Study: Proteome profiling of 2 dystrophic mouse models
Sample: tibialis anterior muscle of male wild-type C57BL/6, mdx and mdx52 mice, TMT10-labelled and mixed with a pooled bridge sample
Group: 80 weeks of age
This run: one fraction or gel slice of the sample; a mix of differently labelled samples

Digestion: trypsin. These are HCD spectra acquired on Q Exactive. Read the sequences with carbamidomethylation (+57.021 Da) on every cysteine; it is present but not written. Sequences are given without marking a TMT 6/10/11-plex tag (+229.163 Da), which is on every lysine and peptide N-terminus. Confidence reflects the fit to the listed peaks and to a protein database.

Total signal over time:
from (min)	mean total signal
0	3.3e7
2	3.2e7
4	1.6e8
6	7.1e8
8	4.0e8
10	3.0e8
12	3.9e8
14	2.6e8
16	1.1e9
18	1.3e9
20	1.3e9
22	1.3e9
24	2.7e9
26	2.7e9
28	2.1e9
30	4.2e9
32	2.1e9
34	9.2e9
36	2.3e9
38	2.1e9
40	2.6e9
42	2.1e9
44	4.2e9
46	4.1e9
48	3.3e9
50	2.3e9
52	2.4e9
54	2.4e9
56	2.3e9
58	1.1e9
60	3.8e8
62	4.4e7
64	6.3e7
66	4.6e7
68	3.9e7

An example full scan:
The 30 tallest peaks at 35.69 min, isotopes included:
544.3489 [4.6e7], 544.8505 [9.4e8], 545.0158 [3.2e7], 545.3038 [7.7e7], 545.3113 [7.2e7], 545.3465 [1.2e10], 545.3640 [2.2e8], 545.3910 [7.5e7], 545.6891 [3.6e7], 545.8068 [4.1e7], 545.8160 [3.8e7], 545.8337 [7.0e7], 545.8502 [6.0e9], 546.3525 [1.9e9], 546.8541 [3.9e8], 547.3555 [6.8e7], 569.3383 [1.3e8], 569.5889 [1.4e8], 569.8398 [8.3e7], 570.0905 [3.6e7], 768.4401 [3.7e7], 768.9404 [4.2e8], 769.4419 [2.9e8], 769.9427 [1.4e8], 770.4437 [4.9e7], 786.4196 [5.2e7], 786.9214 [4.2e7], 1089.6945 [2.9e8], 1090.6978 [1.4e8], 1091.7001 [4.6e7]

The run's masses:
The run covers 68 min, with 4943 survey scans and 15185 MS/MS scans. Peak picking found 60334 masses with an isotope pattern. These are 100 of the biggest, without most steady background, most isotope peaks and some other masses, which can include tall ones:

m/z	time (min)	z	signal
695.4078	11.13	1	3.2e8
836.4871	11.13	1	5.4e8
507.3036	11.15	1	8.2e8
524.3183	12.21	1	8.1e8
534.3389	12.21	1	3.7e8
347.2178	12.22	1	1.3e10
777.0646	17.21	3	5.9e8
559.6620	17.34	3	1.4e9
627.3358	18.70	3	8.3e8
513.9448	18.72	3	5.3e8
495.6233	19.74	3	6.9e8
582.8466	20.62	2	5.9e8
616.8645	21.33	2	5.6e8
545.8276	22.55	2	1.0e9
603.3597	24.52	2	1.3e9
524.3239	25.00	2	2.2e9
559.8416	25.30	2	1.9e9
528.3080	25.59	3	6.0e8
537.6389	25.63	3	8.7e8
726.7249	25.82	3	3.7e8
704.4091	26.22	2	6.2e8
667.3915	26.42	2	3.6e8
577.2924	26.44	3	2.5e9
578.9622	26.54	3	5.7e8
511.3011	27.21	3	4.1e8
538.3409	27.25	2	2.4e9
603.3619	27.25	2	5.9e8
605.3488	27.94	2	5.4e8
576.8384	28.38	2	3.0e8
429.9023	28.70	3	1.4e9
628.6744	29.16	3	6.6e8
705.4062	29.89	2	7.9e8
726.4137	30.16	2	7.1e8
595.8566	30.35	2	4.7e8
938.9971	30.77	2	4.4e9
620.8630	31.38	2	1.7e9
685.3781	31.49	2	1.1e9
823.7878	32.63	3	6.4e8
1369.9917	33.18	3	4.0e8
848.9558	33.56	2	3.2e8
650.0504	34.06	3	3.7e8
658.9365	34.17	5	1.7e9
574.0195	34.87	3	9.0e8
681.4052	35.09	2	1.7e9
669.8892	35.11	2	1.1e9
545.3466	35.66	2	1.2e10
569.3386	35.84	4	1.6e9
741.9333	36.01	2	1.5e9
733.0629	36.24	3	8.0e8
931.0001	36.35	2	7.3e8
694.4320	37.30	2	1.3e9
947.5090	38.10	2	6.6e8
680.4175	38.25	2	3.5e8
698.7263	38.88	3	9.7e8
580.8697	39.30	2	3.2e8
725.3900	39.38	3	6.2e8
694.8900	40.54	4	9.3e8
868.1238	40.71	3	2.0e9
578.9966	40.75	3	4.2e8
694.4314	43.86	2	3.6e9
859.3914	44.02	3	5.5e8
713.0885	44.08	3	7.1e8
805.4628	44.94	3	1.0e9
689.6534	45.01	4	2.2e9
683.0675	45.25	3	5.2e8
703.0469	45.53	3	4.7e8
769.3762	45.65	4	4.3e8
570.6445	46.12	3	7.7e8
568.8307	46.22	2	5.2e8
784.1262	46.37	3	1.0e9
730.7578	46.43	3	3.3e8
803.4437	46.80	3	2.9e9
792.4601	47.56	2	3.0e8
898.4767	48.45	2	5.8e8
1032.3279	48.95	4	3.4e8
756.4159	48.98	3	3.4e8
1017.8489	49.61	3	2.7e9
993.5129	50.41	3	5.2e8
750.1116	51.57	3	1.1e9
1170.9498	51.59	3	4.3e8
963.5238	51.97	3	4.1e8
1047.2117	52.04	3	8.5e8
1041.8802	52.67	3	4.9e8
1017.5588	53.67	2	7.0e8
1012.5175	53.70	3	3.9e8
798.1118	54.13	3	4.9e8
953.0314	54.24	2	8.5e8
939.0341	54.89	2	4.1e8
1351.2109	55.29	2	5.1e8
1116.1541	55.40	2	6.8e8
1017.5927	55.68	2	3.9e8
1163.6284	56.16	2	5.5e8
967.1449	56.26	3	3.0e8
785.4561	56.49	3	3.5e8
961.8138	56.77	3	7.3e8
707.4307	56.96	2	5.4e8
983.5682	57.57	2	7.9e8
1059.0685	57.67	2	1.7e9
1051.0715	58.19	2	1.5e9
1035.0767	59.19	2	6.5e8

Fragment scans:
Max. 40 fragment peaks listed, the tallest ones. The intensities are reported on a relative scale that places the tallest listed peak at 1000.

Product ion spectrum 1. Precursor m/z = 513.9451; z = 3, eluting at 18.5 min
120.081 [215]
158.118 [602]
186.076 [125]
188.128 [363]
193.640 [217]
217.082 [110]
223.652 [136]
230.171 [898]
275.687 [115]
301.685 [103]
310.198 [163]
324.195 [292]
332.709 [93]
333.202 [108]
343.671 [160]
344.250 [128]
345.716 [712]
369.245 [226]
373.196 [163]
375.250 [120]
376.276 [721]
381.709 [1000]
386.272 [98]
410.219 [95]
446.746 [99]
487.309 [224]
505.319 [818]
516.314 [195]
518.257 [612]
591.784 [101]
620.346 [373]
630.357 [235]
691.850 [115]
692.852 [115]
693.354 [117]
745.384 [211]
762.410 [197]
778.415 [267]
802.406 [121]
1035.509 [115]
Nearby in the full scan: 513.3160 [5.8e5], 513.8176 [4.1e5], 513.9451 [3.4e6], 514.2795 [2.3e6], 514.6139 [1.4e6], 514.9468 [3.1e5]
Peptide: RFNDGTDEK
Assignment confidence: 0.99
Annotated peaks: [(120.081, "immonium F"), (193.640, "b1++"), (217.082, "int TD"), (230.171, "whole tag"), (324.195, "b3++"), (373.196, "b4-NH3++"), (376.276, "y1+"), (381.709, "b4++"), (386.272, "b1+"), (410.219, "b5++"), (487.309, "y2-H2O+"), (505.319, "y2+"), (516.314, "b2-NH3+"), (518.257, "b7++"), (620.346, "y3+"), (630.357, "b3-NH3+"), (745.384, "b4-NH3+"), (762.410, "b4+"), (778.415, "y5+"), (802.406, "b5-NH3+"), (1035.509, "b7+")]

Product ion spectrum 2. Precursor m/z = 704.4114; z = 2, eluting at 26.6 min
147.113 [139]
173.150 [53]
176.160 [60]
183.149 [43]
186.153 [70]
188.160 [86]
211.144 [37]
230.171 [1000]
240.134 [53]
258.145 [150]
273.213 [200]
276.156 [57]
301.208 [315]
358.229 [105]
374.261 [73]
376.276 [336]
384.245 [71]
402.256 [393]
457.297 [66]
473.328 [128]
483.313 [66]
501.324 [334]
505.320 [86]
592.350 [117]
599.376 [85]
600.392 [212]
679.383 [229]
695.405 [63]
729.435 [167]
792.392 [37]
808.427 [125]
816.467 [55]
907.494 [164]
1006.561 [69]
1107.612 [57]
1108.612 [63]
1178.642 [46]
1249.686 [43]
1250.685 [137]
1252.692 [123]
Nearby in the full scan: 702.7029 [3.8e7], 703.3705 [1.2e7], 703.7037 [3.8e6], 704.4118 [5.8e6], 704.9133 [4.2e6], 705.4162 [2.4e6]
Peptide: ATVVESSEK
Assignment confidence: 0.99
Annotated peaks: [(230.171, "whole tag"), (273.213, "a1+"), (301.208, "b1+"), (374.261, "a2+"), (376.276, "y1+"), (384.245, "b2-H2O+"), (402.256, "b2+"), (473.328, "a3+"), (483.313, "b3-H2O+"), (501.324, "b3+"), (505.320, "y2+"), (592.350, "y3+"), (600.392, "b4+"), (679.383, "y4+"), (695.405, "precursor-H2O++"), (729.435, "b5+"), (808.427, "y5+"), (816.467, "b6+"), (907.494, "y6+"), (1006.561, "y7+"), (1107.612, "y8+"), (1108.612, "y8+ 13C")]

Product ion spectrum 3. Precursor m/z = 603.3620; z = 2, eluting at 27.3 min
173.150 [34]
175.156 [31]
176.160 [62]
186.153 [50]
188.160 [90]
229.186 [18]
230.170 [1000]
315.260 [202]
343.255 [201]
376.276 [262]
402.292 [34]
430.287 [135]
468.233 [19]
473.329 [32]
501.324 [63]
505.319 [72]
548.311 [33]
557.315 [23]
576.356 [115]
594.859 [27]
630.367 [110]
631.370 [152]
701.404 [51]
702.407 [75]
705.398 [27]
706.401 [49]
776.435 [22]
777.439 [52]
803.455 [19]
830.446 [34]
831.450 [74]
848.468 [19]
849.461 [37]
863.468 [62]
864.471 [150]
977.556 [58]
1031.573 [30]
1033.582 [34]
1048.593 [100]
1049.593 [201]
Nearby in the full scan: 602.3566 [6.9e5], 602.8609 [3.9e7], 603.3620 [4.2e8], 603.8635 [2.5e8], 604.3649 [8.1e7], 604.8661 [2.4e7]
Peptide: LSAEAEK
Assignment confidence: 0.99
Annotated peaks: [(230.170, "whole tag"), (315.260, "a1+"), (343.255, "b1+"), (376.276, "y1+"), (402.292, "a2+"), (430.287, "b2+"), (473.329, "a3+"), (501.324, "b3+"), (505.319, "y2+"), (576.356, "y3+"), (630.367, "b4+"), (701.404, "b5+"), (705.398, "y4+"), (776.435, "y5+"), (830.446, "b6+"), (863.468, "y6+")]

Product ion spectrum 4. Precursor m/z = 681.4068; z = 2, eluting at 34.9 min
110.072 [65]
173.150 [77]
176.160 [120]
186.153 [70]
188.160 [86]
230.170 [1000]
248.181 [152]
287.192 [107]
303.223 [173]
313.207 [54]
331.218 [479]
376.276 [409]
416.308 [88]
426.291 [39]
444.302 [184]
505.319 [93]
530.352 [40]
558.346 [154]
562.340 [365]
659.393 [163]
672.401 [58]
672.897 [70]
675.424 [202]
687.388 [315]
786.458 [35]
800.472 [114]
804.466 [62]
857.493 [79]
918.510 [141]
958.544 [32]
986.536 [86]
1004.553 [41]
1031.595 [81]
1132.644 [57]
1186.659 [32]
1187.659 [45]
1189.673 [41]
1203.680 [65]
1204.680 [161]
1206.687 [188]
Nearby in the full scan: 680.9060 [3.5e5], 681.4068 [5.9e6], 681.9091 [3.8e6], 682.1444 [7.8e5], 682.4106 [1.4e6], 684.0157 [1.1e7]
Peptide: TINELGEK
Assignment confidence: 0.99
Annotated peaks: [(230.170, "whole tag"), (303.223, "a1+"), (331.218, "b1+"), (376.276, "y1+"), (416.308, "a2+"), (426.291, "b2-H2O+"), (444.302, "b2+"), (505.319, "y2+"), (530.352, "a3+"), (558.346, "b3+"), (562.340, "y3+"), (659.393, "a4+"), (672.401, "precursor-H2O++"), (672.897, "precursor-NH3++"), (675.424, "y4+"), (687.388, "b4+"), (786.458, "y5-H2O+"), (800.472, "b5+"), (804.466, "y5+"), (857.493, "b6+"), (918.510, "y6+"), (958.544, "a7+"), (986.536, "b7+"), (1031.595, "y7+")]

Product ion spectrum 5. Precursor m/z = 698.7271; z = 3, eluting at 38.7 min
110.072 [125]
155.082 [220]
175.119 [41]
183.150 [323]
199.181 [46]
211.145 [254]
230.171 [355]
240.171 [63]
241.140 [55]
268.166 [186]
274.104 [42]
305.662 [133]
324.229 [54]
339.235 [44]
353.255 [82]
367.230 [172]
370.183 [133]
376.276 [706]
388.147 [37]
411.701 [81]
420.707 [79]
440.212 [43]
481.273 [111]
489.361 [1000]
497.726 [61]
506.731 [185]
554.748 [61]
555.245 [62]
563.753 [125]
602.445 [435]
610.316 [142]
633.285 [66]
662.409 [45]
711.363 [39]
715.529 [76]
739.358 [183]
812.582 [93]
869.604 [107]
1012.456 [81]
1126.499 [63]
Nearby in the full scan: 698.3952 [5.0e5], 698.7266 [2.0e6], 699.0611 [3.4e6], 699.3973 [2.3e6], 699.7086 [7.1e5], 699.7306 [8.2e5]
Peptide: HNEETGDNVGPLIIK
Assignment confidence: 0.99
Annotated peaks: [(110.072, "immonium H"), (155.082, "int GP"), (183.150, "int PL-CO"), (211.145, "int PL"), (230.171, "whole tag"), (241.140, "b2++"), (268.166, "int GPL"), (274.104, "int TGD"), (305.662, "b3++"), (324.229, "int PLI"), (339.235, "a1+"), (367.230, "b1+"), (370.183, "b4++"), (376.276, "y1+"), (388.147, "int TGDN"), (411.701, "b5-H2O++"), (420.707, "b5++"), (440.212, "b6-H2O++"), (481.273, "b2+"), (489.361, "y2+"), (497.726, "b7-H2O++"), (506.731, "b7++"), (554.748, "b8-H2O++"), (555.245, "b8-NH3++"), (563.753, "b8++"), (602.445, "y3+"), (610.316, "b3+"), (633.285, "b10-NH3++"), (711.363, "a4+"), (715.529, "y4+"), (739.358, "b4+"), (812.582, "y5+"), (869.604, "y6+"), (1012.456, "b7+"), (1126.499, "b8+")]

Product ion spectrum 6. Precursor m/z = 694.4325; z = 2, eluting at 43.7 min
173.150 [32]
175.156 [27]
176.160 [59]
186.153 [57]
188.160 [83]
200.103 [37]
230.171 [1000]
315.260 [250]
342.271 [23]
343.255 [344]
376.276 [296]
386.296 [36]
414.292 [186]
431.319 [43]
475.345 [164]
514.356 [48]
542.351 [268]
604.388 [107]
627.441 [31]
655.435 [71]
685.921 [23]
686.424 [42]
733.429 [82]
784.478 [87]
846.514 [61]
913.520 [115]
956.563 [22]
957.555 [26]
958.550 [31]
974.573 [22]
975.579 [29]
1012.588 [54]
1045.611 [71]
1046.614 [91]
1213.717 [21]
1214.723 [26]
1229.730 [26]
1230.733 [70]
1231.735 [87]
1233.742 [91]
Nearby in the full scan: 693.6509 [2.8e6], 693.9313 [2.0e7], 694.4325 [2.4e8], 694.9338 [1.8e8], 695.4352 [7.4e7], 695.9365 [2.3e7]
Peptide: IAQLEEVK
Assignment confidence: 0.99
Annotated peaks: [(200.103, "int AQ"), (230.171, "whole tag"), (315.260, "a1+"), (343.255, "b1+"), (376.276, "y1+"), (386.296, "a2+"), (414.292, "b2+"), (475.345, "y2+"), (514.356, "a3+"), (542.351, "b3+"), (604.388, "y3+"), (627.441, "a4+"), (655.435, "b4+"), (685.921, "precursor-NH3++"), (733.429, "y4+"), (784.478, "b5+"), (846.514, "y5+"), (913.520, "b6+"), (956.563, "y6-H2O+"), (957.555, "y6-NH3+"), (958.550, "y6-NH3+ 13C"), (974.573, "y6+"), (1012.588, "b7+"), (1045.611, "y7+"), (1046.614, "y7+ 13C")]

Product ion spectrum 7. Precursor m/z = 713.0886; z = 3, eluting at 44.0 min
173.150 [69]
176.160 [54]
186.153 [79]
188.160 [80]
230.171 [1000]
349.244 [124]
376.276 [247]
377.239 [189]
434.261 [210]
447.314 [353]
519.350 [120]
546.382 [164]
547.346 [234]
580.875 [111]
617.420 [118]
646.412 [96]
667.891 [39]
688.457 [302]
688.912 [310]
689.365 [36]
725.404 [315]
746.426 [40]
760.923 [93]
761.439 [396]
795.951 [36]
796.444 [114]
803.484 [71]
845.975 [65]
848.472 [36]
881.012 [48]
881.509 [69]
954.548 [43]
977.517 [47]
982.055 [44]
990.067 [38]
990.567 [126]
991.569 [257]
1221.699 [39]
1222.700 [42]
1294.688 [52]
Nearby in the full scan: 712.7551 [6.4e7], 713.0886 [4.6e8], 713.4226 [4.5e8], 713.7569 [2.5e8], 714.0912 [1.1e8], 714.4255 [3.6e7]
Peptide: FGLVDSEKDAAVAK
Assignment confidence: 0.99
Annotated peaks: [(230.171, "whole tag"), (349.244, "a1+"), (376.276, "y1+"), (377.239, "b1+"), (434.261, "b2+"), (447.314, "y2+"), (519.350, "a3+"), (546.382, "y3+"), (547.346, "b3+"), (580.875, "y7++"), (617.420, "y4+"), (646.412, "b4+"), (667.891, "b8++"), (688.457, "y5+"), (688.912, "y9++"), (689.365, "int DSEK"), (725.404, "b9++"), (746.426, "y10++"), (760.923, "b10++"), (761.439, "b5+"), (796.444, "b11++"), (803.484, "y6+"), (845.975, "b12++"), (848.472, "b6+"), (881.012, "y13++"), (881.509, "y13++ 13C"), (977.517, "b7+")]

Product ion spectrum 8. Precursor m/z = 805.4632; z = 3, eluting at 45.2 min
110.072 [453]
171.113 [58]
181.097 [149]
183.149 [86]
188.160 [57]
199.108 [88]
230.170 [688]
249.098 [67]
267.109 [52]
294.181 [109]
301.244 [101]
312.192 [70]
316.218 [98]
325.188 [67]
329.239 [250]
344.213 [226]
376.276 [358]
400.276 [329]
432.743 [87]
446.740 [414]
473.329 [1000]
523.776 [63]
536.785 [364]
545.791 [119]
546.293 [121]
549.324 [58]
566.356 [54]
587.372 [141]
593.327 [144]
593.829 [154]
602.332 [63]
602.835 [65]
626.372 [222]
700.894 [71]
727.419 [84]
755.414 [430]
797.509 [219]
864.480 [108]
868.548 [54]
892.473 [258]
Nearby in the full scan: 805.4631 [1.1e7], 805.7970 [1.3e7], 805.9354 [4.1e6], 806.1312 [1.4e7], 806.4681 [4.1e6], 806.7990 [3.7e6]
Peptide: VAPEEHPTLLTEAPLNPK
Assignment confidence: 0.99
Annotated peaks: [(110.072, "immonium H"), (171.113, "int PT-CO"), (181.097, "int PT-H2O"), (199.108, "int PT"), (230.170, "whole tag"), (249.098, "int EH-H2O"), (267.109, "int EH"), (294.181, "int PTL-H2O"), (301.244, "a1+"), (312.192, "int PTL"), (325.188, "int PLN"), (329.239, "b1+"), (376.276, "y1+"), (400.276, "b2+"), (446.740, "b6++"), (473.329, "y2+"), (536.785, "b8-H2O++"), (545.791, "b8++"), (546.293, "b8++ 13C"), (587.372, "y3+"), (593.327, "b9-H2O++"), (593.829, "b9-H2O++ 13C"), (602.332, "b9++"), (602.835, "b9++ 13C"), (626.372, "b4+"), (727.419, "a5+"), (755.414, "b5+"), (797.509, "y5+"), (864.480, "a6+"), (868.548, "y6+"), (892.473, "b6+")]

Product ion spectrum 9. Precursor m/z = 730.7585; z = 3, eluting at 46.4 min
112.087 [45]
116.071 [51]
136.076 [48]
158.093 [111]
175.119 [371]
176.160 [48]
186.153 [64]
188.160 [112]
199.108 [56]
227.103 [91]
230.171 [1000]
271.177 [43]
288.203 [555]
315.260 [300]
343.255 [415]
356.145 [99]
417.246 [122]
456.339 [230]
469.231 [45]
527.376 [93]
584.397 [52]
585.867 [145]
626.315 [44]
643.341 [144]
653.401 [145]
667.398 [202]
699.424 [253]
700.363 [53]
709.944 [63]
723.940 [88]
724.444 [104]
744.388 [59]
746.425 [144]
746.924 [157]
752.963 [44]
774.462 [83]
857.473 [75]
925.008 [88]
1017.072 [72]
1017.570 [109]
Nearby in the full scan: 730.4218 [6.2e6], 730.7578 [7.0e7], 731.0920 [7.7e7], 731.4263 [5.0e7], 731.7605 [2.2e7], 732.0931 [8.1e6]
Peptide: ILAGDKNYITPEELR
Assignment confidence: 0.99
Annotated peaks: [(112.087, "immonium R-NH3"), (136.076, "immonium Y"), (158.093, "y1-NH3+"), (175.119, "y1+"), (199.108, "int TP"), (227.103, "int PE"), (230.171, "whole tag"), (271.177, "y2-NH3+"), (288.203, "y2+"), (315.260, "a1+"), (343.255, "b1+"), (356.145, "int PEE"), (417.246, "y3+"), (456.339, "b2+"), (469.231, "int PEEL"), (527.376, "b3+"), (584.397, "b4+"), (585.867, "b7++"), (626.315, "y5-NH3+"), (643.341, "y5+"), (667.398, "b8++"), (699.424, "b5+"), (723.940, "b9++"), (724.444, "b9++ 13C"), (744.388, "y6+"), (746.425, "y10++"), (746.924, "y10++ 13C"), (774.462, "b10++"), (857.473, "y7+")]

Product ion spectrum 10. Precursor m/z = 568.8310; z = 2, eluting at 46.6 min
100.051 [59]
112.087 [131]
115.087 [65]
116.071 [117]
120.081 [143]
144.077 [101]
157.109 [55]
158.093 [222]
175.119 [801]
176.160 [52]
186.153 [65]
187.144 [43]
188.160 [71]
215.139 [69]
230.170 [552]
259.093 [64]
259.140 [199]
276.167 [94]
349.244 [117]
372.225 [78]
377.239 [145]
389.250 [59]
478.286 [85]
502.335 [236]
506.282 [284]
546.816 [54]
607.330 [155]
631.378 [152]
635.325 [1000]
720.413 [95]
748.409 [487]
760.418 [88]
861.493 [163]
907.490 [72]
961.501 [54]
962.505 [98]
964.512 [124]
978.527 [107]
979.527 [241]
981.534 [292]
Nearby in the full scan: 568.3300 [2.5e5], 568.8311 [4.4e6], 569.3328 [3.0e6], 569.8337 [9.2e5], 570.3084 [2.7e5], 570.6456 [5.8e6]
Peptide: FEEILTR
Assignment confidence: 0.99
Annotated peaks: [(112.087, "immonium R-NH3"), (120.081, "immonium F"), (157.109, "y1-H2O+"), (158.093, "y1-NH3+"), (175.119, "y1+"), (187.144, "int LT-CO"), (215.139, "int LT"), (230.170, "whole tag"), (259.093, "int EE"), (259.140, "y2-NH3+"), (276.167, "y2+"), (349.244, "a1+"), (372.225, "y3-NH3+"), (377.239, "b1+"), (389.250, "y3+"), (478.286, "a2+"), (502.335, "y4+"), (506.282, "b2+"), (607.330, "a3+"), (631.378, "y5+"), (635.325, "b3+"), (720.413, "a4+"), (748.409, "b4+"), (760.418, "y6+"), (861.493, "b5+")]

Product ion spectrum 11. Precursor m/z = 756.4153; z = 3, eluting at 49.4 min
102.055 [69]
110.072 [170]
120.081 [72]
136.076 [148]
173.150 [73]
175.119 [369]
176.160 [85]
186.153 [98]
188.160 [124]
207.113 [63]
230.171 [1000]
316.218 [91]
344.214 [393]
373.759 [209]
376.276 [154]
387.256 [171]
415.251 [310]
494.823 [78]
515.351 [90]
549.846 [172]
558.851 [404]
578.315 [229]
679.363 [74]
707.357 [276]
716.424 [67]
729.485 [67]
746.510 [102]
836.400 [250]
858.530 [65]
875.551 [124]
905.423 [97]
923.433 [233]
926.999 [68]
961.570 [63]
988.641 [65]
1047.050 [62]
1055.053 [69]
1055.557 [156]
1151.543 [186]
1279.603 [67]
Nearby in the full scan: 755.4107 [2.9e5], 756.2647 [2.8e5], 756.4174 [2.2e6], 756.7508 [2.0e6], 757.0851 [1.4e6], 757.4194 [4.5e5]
Peptide: NAYEESLDQLETLKR
Assignment confidence: 0.99
Annotated peaks: [(102.055, "immonium E"), (136.076, "immonium Y"), (175.119, "y1+"), (230.171, "whole tag"), (316.218, "a1+"), (344.214, "b1+"), (373.759, "y4++"), (387.256, "a2+"), (415.251, "b2+"), (494.823, "y6++"), (515.351, "y2-NH3+"), (549.846, "y7-H2O++"), (558.851, "y7++"), (578.315, "b3+"), (679.363, "a4+"), (707.357, "b4+"), (716.424, "y10++"), (729.485, "y4-NH3+"), (746.510, "y4+"), (836.400, "b5+"), (858.530, "y5-NH3+"), (875.551, "y5+"), (905.423, "b6-H2O+"), (923.433, "b6+"), (926.999, "y13++"), (988.641, "y6+"), (1151.543, "b8+"), (1279.603, "b9+")]

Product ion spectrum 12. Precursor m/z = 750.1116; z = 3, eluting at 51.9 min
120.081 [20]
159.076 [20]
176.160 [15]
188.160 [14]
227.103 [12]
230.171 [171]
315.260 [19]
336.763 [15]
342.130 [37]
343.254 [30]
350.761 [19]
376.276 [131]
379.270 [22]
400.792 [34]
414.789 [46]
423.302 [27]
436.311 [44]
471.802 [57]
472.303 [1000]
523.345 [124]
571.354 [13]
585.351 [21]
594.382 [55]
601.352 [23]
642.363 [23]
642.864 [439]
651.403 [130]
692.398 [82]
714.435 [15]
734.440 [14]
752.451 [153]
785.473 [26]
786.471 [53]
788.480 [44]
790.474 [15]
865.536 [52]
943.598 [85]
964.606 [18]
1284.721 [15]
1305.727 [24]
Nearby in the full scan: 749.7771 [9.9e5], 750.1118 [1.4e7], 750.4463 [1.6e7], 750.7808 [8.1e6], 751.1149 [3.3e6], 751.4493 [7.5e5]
Peptide: LKGADPEDVITGAFK
Assignment confidence: 0.99
Annotated peaks: [(120.081, "immonium F"), (159.076, "int TG"), (227.103, "int PE"), (230.171, "whole tag"), (315.260, "a1+"), (342.130, "int DPE"), (343.254, "b1+"), (350.761, "b2++"), (376.276, "y1+"), (379.270, "b3++"), (414.789, "b4++"), (472.303, "b5++"), (523.345, "y2+"), (585.351, "b7++"), (594.382, "y3+"), (601.352, "int KGAD"), (642.864, "b8++"), (651.403, "y4+"), (692.398, "b9++"), (734.440, "y5-H2O+"), (752.451, "y5+"), (865.536, "y6+"), (943.598, "b5+"), (964.606, "y7+"), (1284.721, "b8+"), (1305.727, "y10+")]

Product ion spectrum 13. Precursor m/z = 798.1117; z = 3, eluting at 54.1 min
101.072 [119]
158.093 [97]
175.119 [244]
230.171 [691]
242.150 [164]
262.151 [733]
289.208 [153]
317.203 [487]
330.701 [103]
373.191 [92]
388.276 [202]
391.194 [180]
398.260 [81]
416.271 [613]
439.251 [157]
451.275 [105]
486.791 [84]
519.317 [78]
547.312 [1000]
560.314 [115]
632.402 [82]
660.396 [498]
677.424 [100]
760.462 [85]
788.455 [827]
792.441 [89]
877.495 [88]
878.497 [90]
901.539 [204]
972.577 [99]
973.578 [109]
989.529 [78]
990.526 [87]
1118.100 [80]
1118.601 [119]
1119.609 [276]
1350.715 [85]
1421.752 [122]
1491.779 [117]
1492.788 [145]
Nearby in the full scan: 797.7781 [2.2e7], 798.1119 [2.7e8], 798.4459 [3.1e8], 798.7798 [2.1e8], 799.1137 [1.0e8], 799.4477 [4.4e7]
Peptide: SVMLQIAATELEKEESR
Assignment confidence: 0.99
Annotated peaks: [(101.072, "immonium Q"), (158.093, "y1-NH3+"), (175.119, "y1+"), (230.171, "whole tag"), (242.150, "int LQ"), (262.151, "y2+"), (289.208, "a1+"), (317.203, "b1+"), (373.191, "int MLQ"), (388.276, "a2+"), (391.194, "y3+"), (398.260, "b2-H2O+"), (416.271, "b2+"), (439.251, "y5++"), (519.317, "a3+"), (547.312, "b3+"), (560.314, "y7++"), (632.402, "a4+"), (660.396, "b4+"), (760.462, "a5+"), (788.455, "b5+"), (792.441, "precursor-NH3+++"), (877.495, "y5+"), (878.497, "y5+ 13C"), (901.539, "b6+"), (972.577, "b7+"), (973.578, "b7+ 13C"), (1491.779, "y11+"), (1492.788, "y11+ 13C")]

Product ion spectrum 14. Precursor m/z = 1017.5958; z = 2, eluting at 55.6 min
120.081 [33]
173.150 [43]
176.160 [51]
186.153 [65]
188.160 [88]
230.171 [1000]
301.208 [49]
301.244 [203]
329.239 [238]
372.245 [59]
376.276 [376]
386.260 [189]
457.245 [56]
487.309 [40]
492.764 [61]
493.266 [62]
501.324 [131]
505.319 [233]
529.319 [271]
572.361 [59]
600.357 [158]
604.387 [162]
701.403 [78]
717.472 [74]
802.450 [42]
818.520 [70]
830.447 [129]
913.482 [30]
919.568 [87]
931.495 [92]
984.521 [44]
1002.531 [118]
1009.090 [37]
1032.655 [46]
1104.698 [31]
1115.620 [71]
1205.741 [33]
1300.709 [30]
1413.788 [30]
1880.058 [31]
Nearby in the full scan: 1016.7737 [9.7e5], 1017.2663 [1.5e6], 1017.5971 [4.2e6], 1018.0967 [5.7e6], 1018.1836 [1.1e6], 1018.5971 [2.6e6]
Peptide: VGE[Methyl]ATETALTTLVEK
Assignment confidence: 0.90
Annotated peaks: [(230.171, "whole tag"), (301.244, "a1+"), (329.239, "b1+"), (376.276, "y1+"), (386.260, "b2+"), (487.309, "y2-H2O+"), (501.324, "a3+"), (505.319, "y2+"), (529.319, "b3+"), (572.361, "a4+"), (600.357, "b4+"), (604.387, "y3+"), (701.403, "b5+"), (717.472, "y4+"), (802.450, "a6+"), (818.520, "y5+"), (830.447, "b6+"), (913.482, "b7-H2O+"), (919.568, "y6+"), (931.495, "b7+"), (984.521, "b8-H2O+"), (1002.531, "b8+"), (1032.655, "y7+"), (1115.620, "b9+")]

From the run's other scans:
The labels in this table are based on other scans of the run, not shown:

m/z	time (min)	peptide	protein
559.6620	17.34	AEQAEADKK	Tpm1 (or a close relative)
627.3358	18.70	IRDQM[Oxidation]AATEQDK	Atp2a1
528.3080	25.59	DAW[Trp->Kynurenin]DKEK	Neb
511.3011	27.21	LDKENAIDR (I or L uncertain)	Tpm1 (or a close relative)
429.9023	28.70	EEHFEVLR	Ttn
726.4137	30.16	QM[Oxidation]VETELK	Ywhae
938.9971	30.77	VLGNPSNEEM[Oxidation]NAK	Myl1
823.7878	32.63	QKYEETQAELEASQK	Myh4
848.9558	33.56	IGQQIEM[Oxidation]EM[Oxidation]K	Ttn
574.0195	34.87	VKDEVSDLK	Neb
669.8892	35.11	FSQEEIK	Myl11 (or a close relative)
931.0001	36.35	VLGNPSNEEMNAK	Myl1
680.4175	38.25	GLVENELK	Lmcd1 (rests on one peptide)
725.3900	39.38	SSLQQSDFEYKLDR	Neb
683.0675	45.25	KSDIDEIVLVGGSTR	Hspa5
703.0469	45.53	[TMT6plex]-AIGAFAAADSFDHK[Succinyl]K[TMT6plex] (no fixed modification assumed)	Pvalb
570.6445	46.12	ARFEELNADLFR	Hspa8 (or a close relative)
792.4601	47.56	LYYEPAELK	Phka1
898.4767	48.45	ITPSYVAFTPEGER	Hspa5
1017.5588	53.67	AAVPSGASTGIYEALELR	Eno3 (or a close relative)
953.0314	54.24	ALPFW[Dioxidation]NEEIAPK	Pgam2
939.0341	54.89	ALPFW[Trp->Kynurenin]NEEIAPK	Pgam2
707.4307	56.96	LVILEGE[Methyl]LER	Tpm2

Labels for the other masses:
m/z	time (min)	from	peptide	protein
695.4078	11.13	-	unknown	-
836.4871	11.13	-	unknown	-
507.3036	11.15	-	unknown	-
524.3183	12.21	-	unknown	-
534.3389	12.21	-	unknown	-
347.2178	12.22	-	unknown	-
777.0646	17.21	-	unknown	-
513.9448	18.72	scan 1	RFNDGTDEK	Atp5f1a
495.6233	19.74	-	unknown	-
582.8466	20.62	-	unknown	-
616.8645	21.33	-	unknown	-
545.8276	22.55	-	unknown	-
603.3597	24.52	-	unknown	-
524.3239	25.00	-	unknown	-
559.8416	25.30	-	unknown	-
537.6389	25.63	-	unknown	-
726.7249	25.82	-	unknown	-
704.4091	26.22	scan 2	ATVVESSEK	Ywhag
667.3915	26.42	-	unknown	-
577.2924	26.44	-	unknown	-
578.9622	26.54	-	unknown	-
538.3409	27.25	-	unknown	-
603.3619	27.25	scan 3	LSAEAEK	Plec
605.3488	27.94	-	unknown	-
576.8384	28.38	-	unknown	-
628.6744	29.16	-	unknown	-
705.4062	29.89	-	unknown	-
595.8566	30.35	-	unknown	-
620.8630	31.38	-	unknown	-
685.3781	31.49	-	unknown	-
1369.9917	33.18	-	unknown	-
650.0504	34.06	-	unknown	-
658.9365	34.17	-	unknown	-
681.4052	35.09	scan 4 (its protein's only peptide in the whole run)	TINELGEK	Dlst (rests on one peptide)
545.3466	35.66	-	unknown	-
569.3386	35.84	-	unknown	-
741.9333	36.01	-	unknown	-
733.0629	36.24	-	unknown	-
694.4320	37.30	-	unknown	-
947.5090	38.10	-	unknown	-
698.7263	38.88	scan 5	HNEETGDNVGPLIIK	Cisd1
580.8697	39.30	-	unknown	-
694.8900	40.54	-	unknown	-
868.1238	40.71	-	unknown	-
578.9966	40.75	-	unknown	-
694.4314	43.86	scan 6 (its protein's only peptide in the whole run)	IAQLEEVK	Atp5pb (rests on one peptide)
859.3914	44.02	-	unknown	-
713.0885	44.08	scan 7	FGLVDSEKDAAVAK	Casq1
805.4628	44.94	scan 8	VAPEEHPTLLTEAPLNPK	Acta1 (or a close relative)
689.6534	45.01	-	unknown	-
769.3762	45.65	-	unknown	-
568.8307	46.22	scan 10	FEEILTR	Ckm
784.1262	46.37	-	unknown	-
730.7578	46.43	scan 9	ILAGDKNYITPEELR	Actn3
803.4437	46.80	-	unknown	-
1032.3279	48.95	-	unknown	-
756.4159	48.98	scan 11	NAYEESLDQLETLKR	Myh4 (or a close relative)
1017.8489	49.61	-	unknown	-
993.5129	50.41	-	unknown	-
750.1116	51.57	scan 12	LKGADPEDVITGAFK	Myl11
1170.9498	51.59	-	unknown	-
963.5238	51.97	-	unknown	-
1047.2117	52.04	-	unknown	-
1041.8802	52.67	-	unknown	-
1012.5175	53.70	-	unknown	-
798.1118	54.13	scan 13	SVMLQIAATELEKEESR	Tnni2
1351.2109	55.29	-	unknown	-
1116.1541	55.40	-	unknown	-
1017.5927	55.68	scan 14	VGE[Methyl]ATETALTTLVEK	Atp2a1
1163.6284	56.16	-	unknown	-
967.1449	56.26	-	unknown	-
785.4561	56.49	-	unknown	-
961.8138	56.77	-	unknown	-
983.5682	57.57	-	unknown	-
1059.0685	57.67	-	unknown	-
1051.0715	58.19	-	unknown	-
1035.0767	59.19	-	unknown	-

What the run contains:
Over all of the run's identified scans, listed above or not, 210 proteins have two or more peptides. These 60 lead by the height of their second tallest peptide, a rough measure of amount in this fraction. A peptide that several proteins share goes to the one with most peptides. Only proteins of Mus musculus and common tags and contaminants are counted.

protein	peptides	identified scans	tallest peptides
Myosin regulatory light chain 11 (Myl11, P97457)	13	26	1.1e9 1.1e9 2.2e8
Nebulin (Neb, A0A571BF58)	70	92	9.0e8 6.2e8 6.0e8
Endoplasmic reticulum chaperone BiP (Hspa5, P20029)	6	10	5.8e8 5.2e8 1.1e8
Plectin (Plec, Q9QXS1)	30	38	5.9e8 4.5e8 2.1e8
Tropomyosin alpha-1 chain (Tpm1, P58771)	25	46	1.4e9 4.1e8 2.1e8
Sarcoplasmic/endoplasmic reticulum calcium ATPase 1 (Atp2a1, Q8R429)	22	36	8.3e8 3.9e8 2.6e8
Myosin-4 (Myh4, Q5SX39)	82	155	6.4e8 3.4e8 2.8e8
Titin (Ttn, A2ASS6)	259	339	1.4e9 3.2e8 2.7e8
Actin, alpha skeletal muscle (Acta1, P68134)	18	27	1.0e9 2.6e8 1.9e8
Alpha-actinin-3 (Actn3, O88990)	25	34	3.3e8 1.7e8 1.6e8
Pyruvate kinase PKM (Pkm, P52480)	11	14	1.7e8 1.7e8 1.5e7
Creatine kinase M-type (Ckm, P07310)	15	23	5.2e8 1.4e8 1.2e8
Myosin light chain 1/3, skeletal muscle isoform (Myl1, P05977)	13	31	4.4e9 1.2e8 5.2e7
Myosin-1 (Myh1, Q5SX40)	27	41	1.3e8 1.1e8 1.1e8
Glycogen phosphorylase, muscle form (Pygm, Q9WUB3)	27	47	3.2e9 9.8e7 8.3e7
Aspartate aminotransferase, cytoplasmic (Got1, P05201)	7	7	1.4e8 9.2e7 6.1e6
Alpha-actinin-2 (Actn2, Q9JI91)	14	18	2.9e8 9.0e7 6.1e7
Tropomyosin beta chain (Tpm2, P58774)	16	21	5.4e8 7.9e7 6.9e7
Fructose-bisphosphate aldolase A (Aldoa, P05064)	11	15	1.2e8 7.7e7 6.7e7
Beta-enolase (Eno3, P21550)	7	10	7.0e8 7.3e7 6.5e7
Parvalbumin alpha (Pvalb, P32848)	6	10	4.7e8 6.4e7 3.9e7
Troponin I, fast skeletal muscle (Tnni2, P13412)	4	12	4.9e8 5.1e7 1.7e7
Myoglobin (Mb, P04247)	5	8	2.1e8 4.2e7 8.7e6
Troponin T, fast skeletal muscle (Tnnt3, Q9QZ47)	10	12	9.1e7 4.0e7 2.3e7
Albumin (Alb, P07724)	9	11	4.3e7 3.5e7 2.8e7
Calsequestrin-1 (Casq1, O09165)	7	9	7.1e8 3.4e7 2.4e7
Phosphoglycerate mutase 2 (Pgam2, O70250)	4	10	8.5e8 3.2e7 8.2e6
Glyceraldehyde-3-phosphate dehydrogenase (Gapdh, P16858)	5	9	3.3e7 2.8e7 2.4e7
Heat shock cognate 71 kDa protein (Hspa8, P63017)	9	14	7.7e8 2.5e7 1.3e7
Malate dehydrogenase, mitochondrial (Mdh2, P08249)	7	7	1.1e8 2.5e7 1.5e7
Isocitrate dehydrogenase [NAD] subunit alpha, mitochondrial (Idh3a, Q9D6R2)	4	7	6.7e7 2.5e7 8.8e6
NADH dehydrogenase [ubiquinone] iron-sulfur protein 2, mitochondrial (Ndufs2, Q91WD5)	3	5	6.0e7 2.5e7 2.5e6
Triosephosphate isomerase (Tpi1, P17751)	4	7	6.3e7 2.4e7 1.7e6
Myosin-binding protein C, slow-type (Mybpc1, Q6P6L5)	14	14	2.4e7 2.3e7 9.0e6
Obscurin (Obscn, A2AAJ9)	10	12	5.0e7 2.3e7 2.0e7
Myomesin 2 (Myom2, Q14BI5)	14	18	2.7e7 2.1e7 1.5e7
Laminin subunit gamma-1 (Lamc1, P02468)	4	5	9.1e7 2.1e7 2.1e7
Acyl carrier protein, mitochondrial (Ndufab1, Q9CR21)	3	7	8.6e7 2.0e7 0
Isoform 3 of Titin (Ttn, A2ASS6-3)	3	4	4.1e7 2.0e7 1.0e6
Phosphoglucomutase-1 (Pgm1, Q9D0F9)	5	5	2.7e7 1.9e7 1.0e7
Glycerol-3-phosphate dehydrogenase [NAD(+)], cytoplasmic (Gpd1, P13707)	4	4	9.2e7 1.8e7 6.8e6
Kinectin (Ktn1, Q61595)	5	6	5.1e7 1.7e7 1.9e6
Phosphoglycerate kinase 1 (Pgk1, P09411)	5	5	2.3e7 1.7e7 1.7e7
Myosin-binding protein C, fast-type (Mybpc2, Q5XKE0)	19	19	1.8e7 1.6e7 9.7e6
Myomesin-1 (Myom1, Q62234)	10	13	3.6e7 1.6e7 1.2e7
Troponin C, skeletal muscle (Tnnc2, P20801)	6	9	6.2e7 1.6e7 1.3e7
ATP synthase F(1) complex subunit alpha, mitochondrial (Atp5f1a, Q03265)	15	20	5.3e8 1.5e7 1.4e7
MICOS complex subunit Mic60 (Immt, Q8CAQ8)	4	6	1.4e8 1.4e7 2.4e6
Long-chain specific acyl-CoA dehydrogenase, mitochondrial (Acadl, P51174)	3	5	1.2e8 1.4e7 5.5e5
Adenylate kinase isoenzyme 1 (Ak1, Q9R0Y5)	7	10	2.5e8 1.2e7 6.2e6
Desmin (Des, P31001)	7	9	1.8e7 1.2e7 4.5e6
Filamin-C (Flnc, Q8VHX6)	7	7	2.2e7 1.1e7 7.4e6
Isocitrate dehydrogenase [NADP], mitochondrial (Idh2, P54071)	3	3	1.4e7 1.1e7 1.8e6
Serine (or cysteine) peptidase inhibitor, clade A, member 3K (Serpina3k, A0A0R4J0I1)	2	2	4.3e7 1.0e7
14-3-3 protein gamma (Ywhag, P61982)	4	4	6.2e8 9.5e6 9.5e6
Serotransferrin (Tf, Q921I1)	4	5	3.1e7 9.4e6 2.7e6
Heat shock 70 kDa protein 4 (Hspa4, Q61316)	4	4	4.6e7 9.0e6 3.5e6
EH domain-binding protein 1-like protein 1 (Ehbp1l1, Q99MS7)	4	4	1.7e7 8.7e6 6.3e6
Dihydrolipoyl dehydrogenase, mitochondrial (Dld, O08749)	2	2	1.2e7 8.7e6
Glycogen debranching enzyme (Agl, F8VPN4)	4	4	3.1e7 8.6e6 4.4e6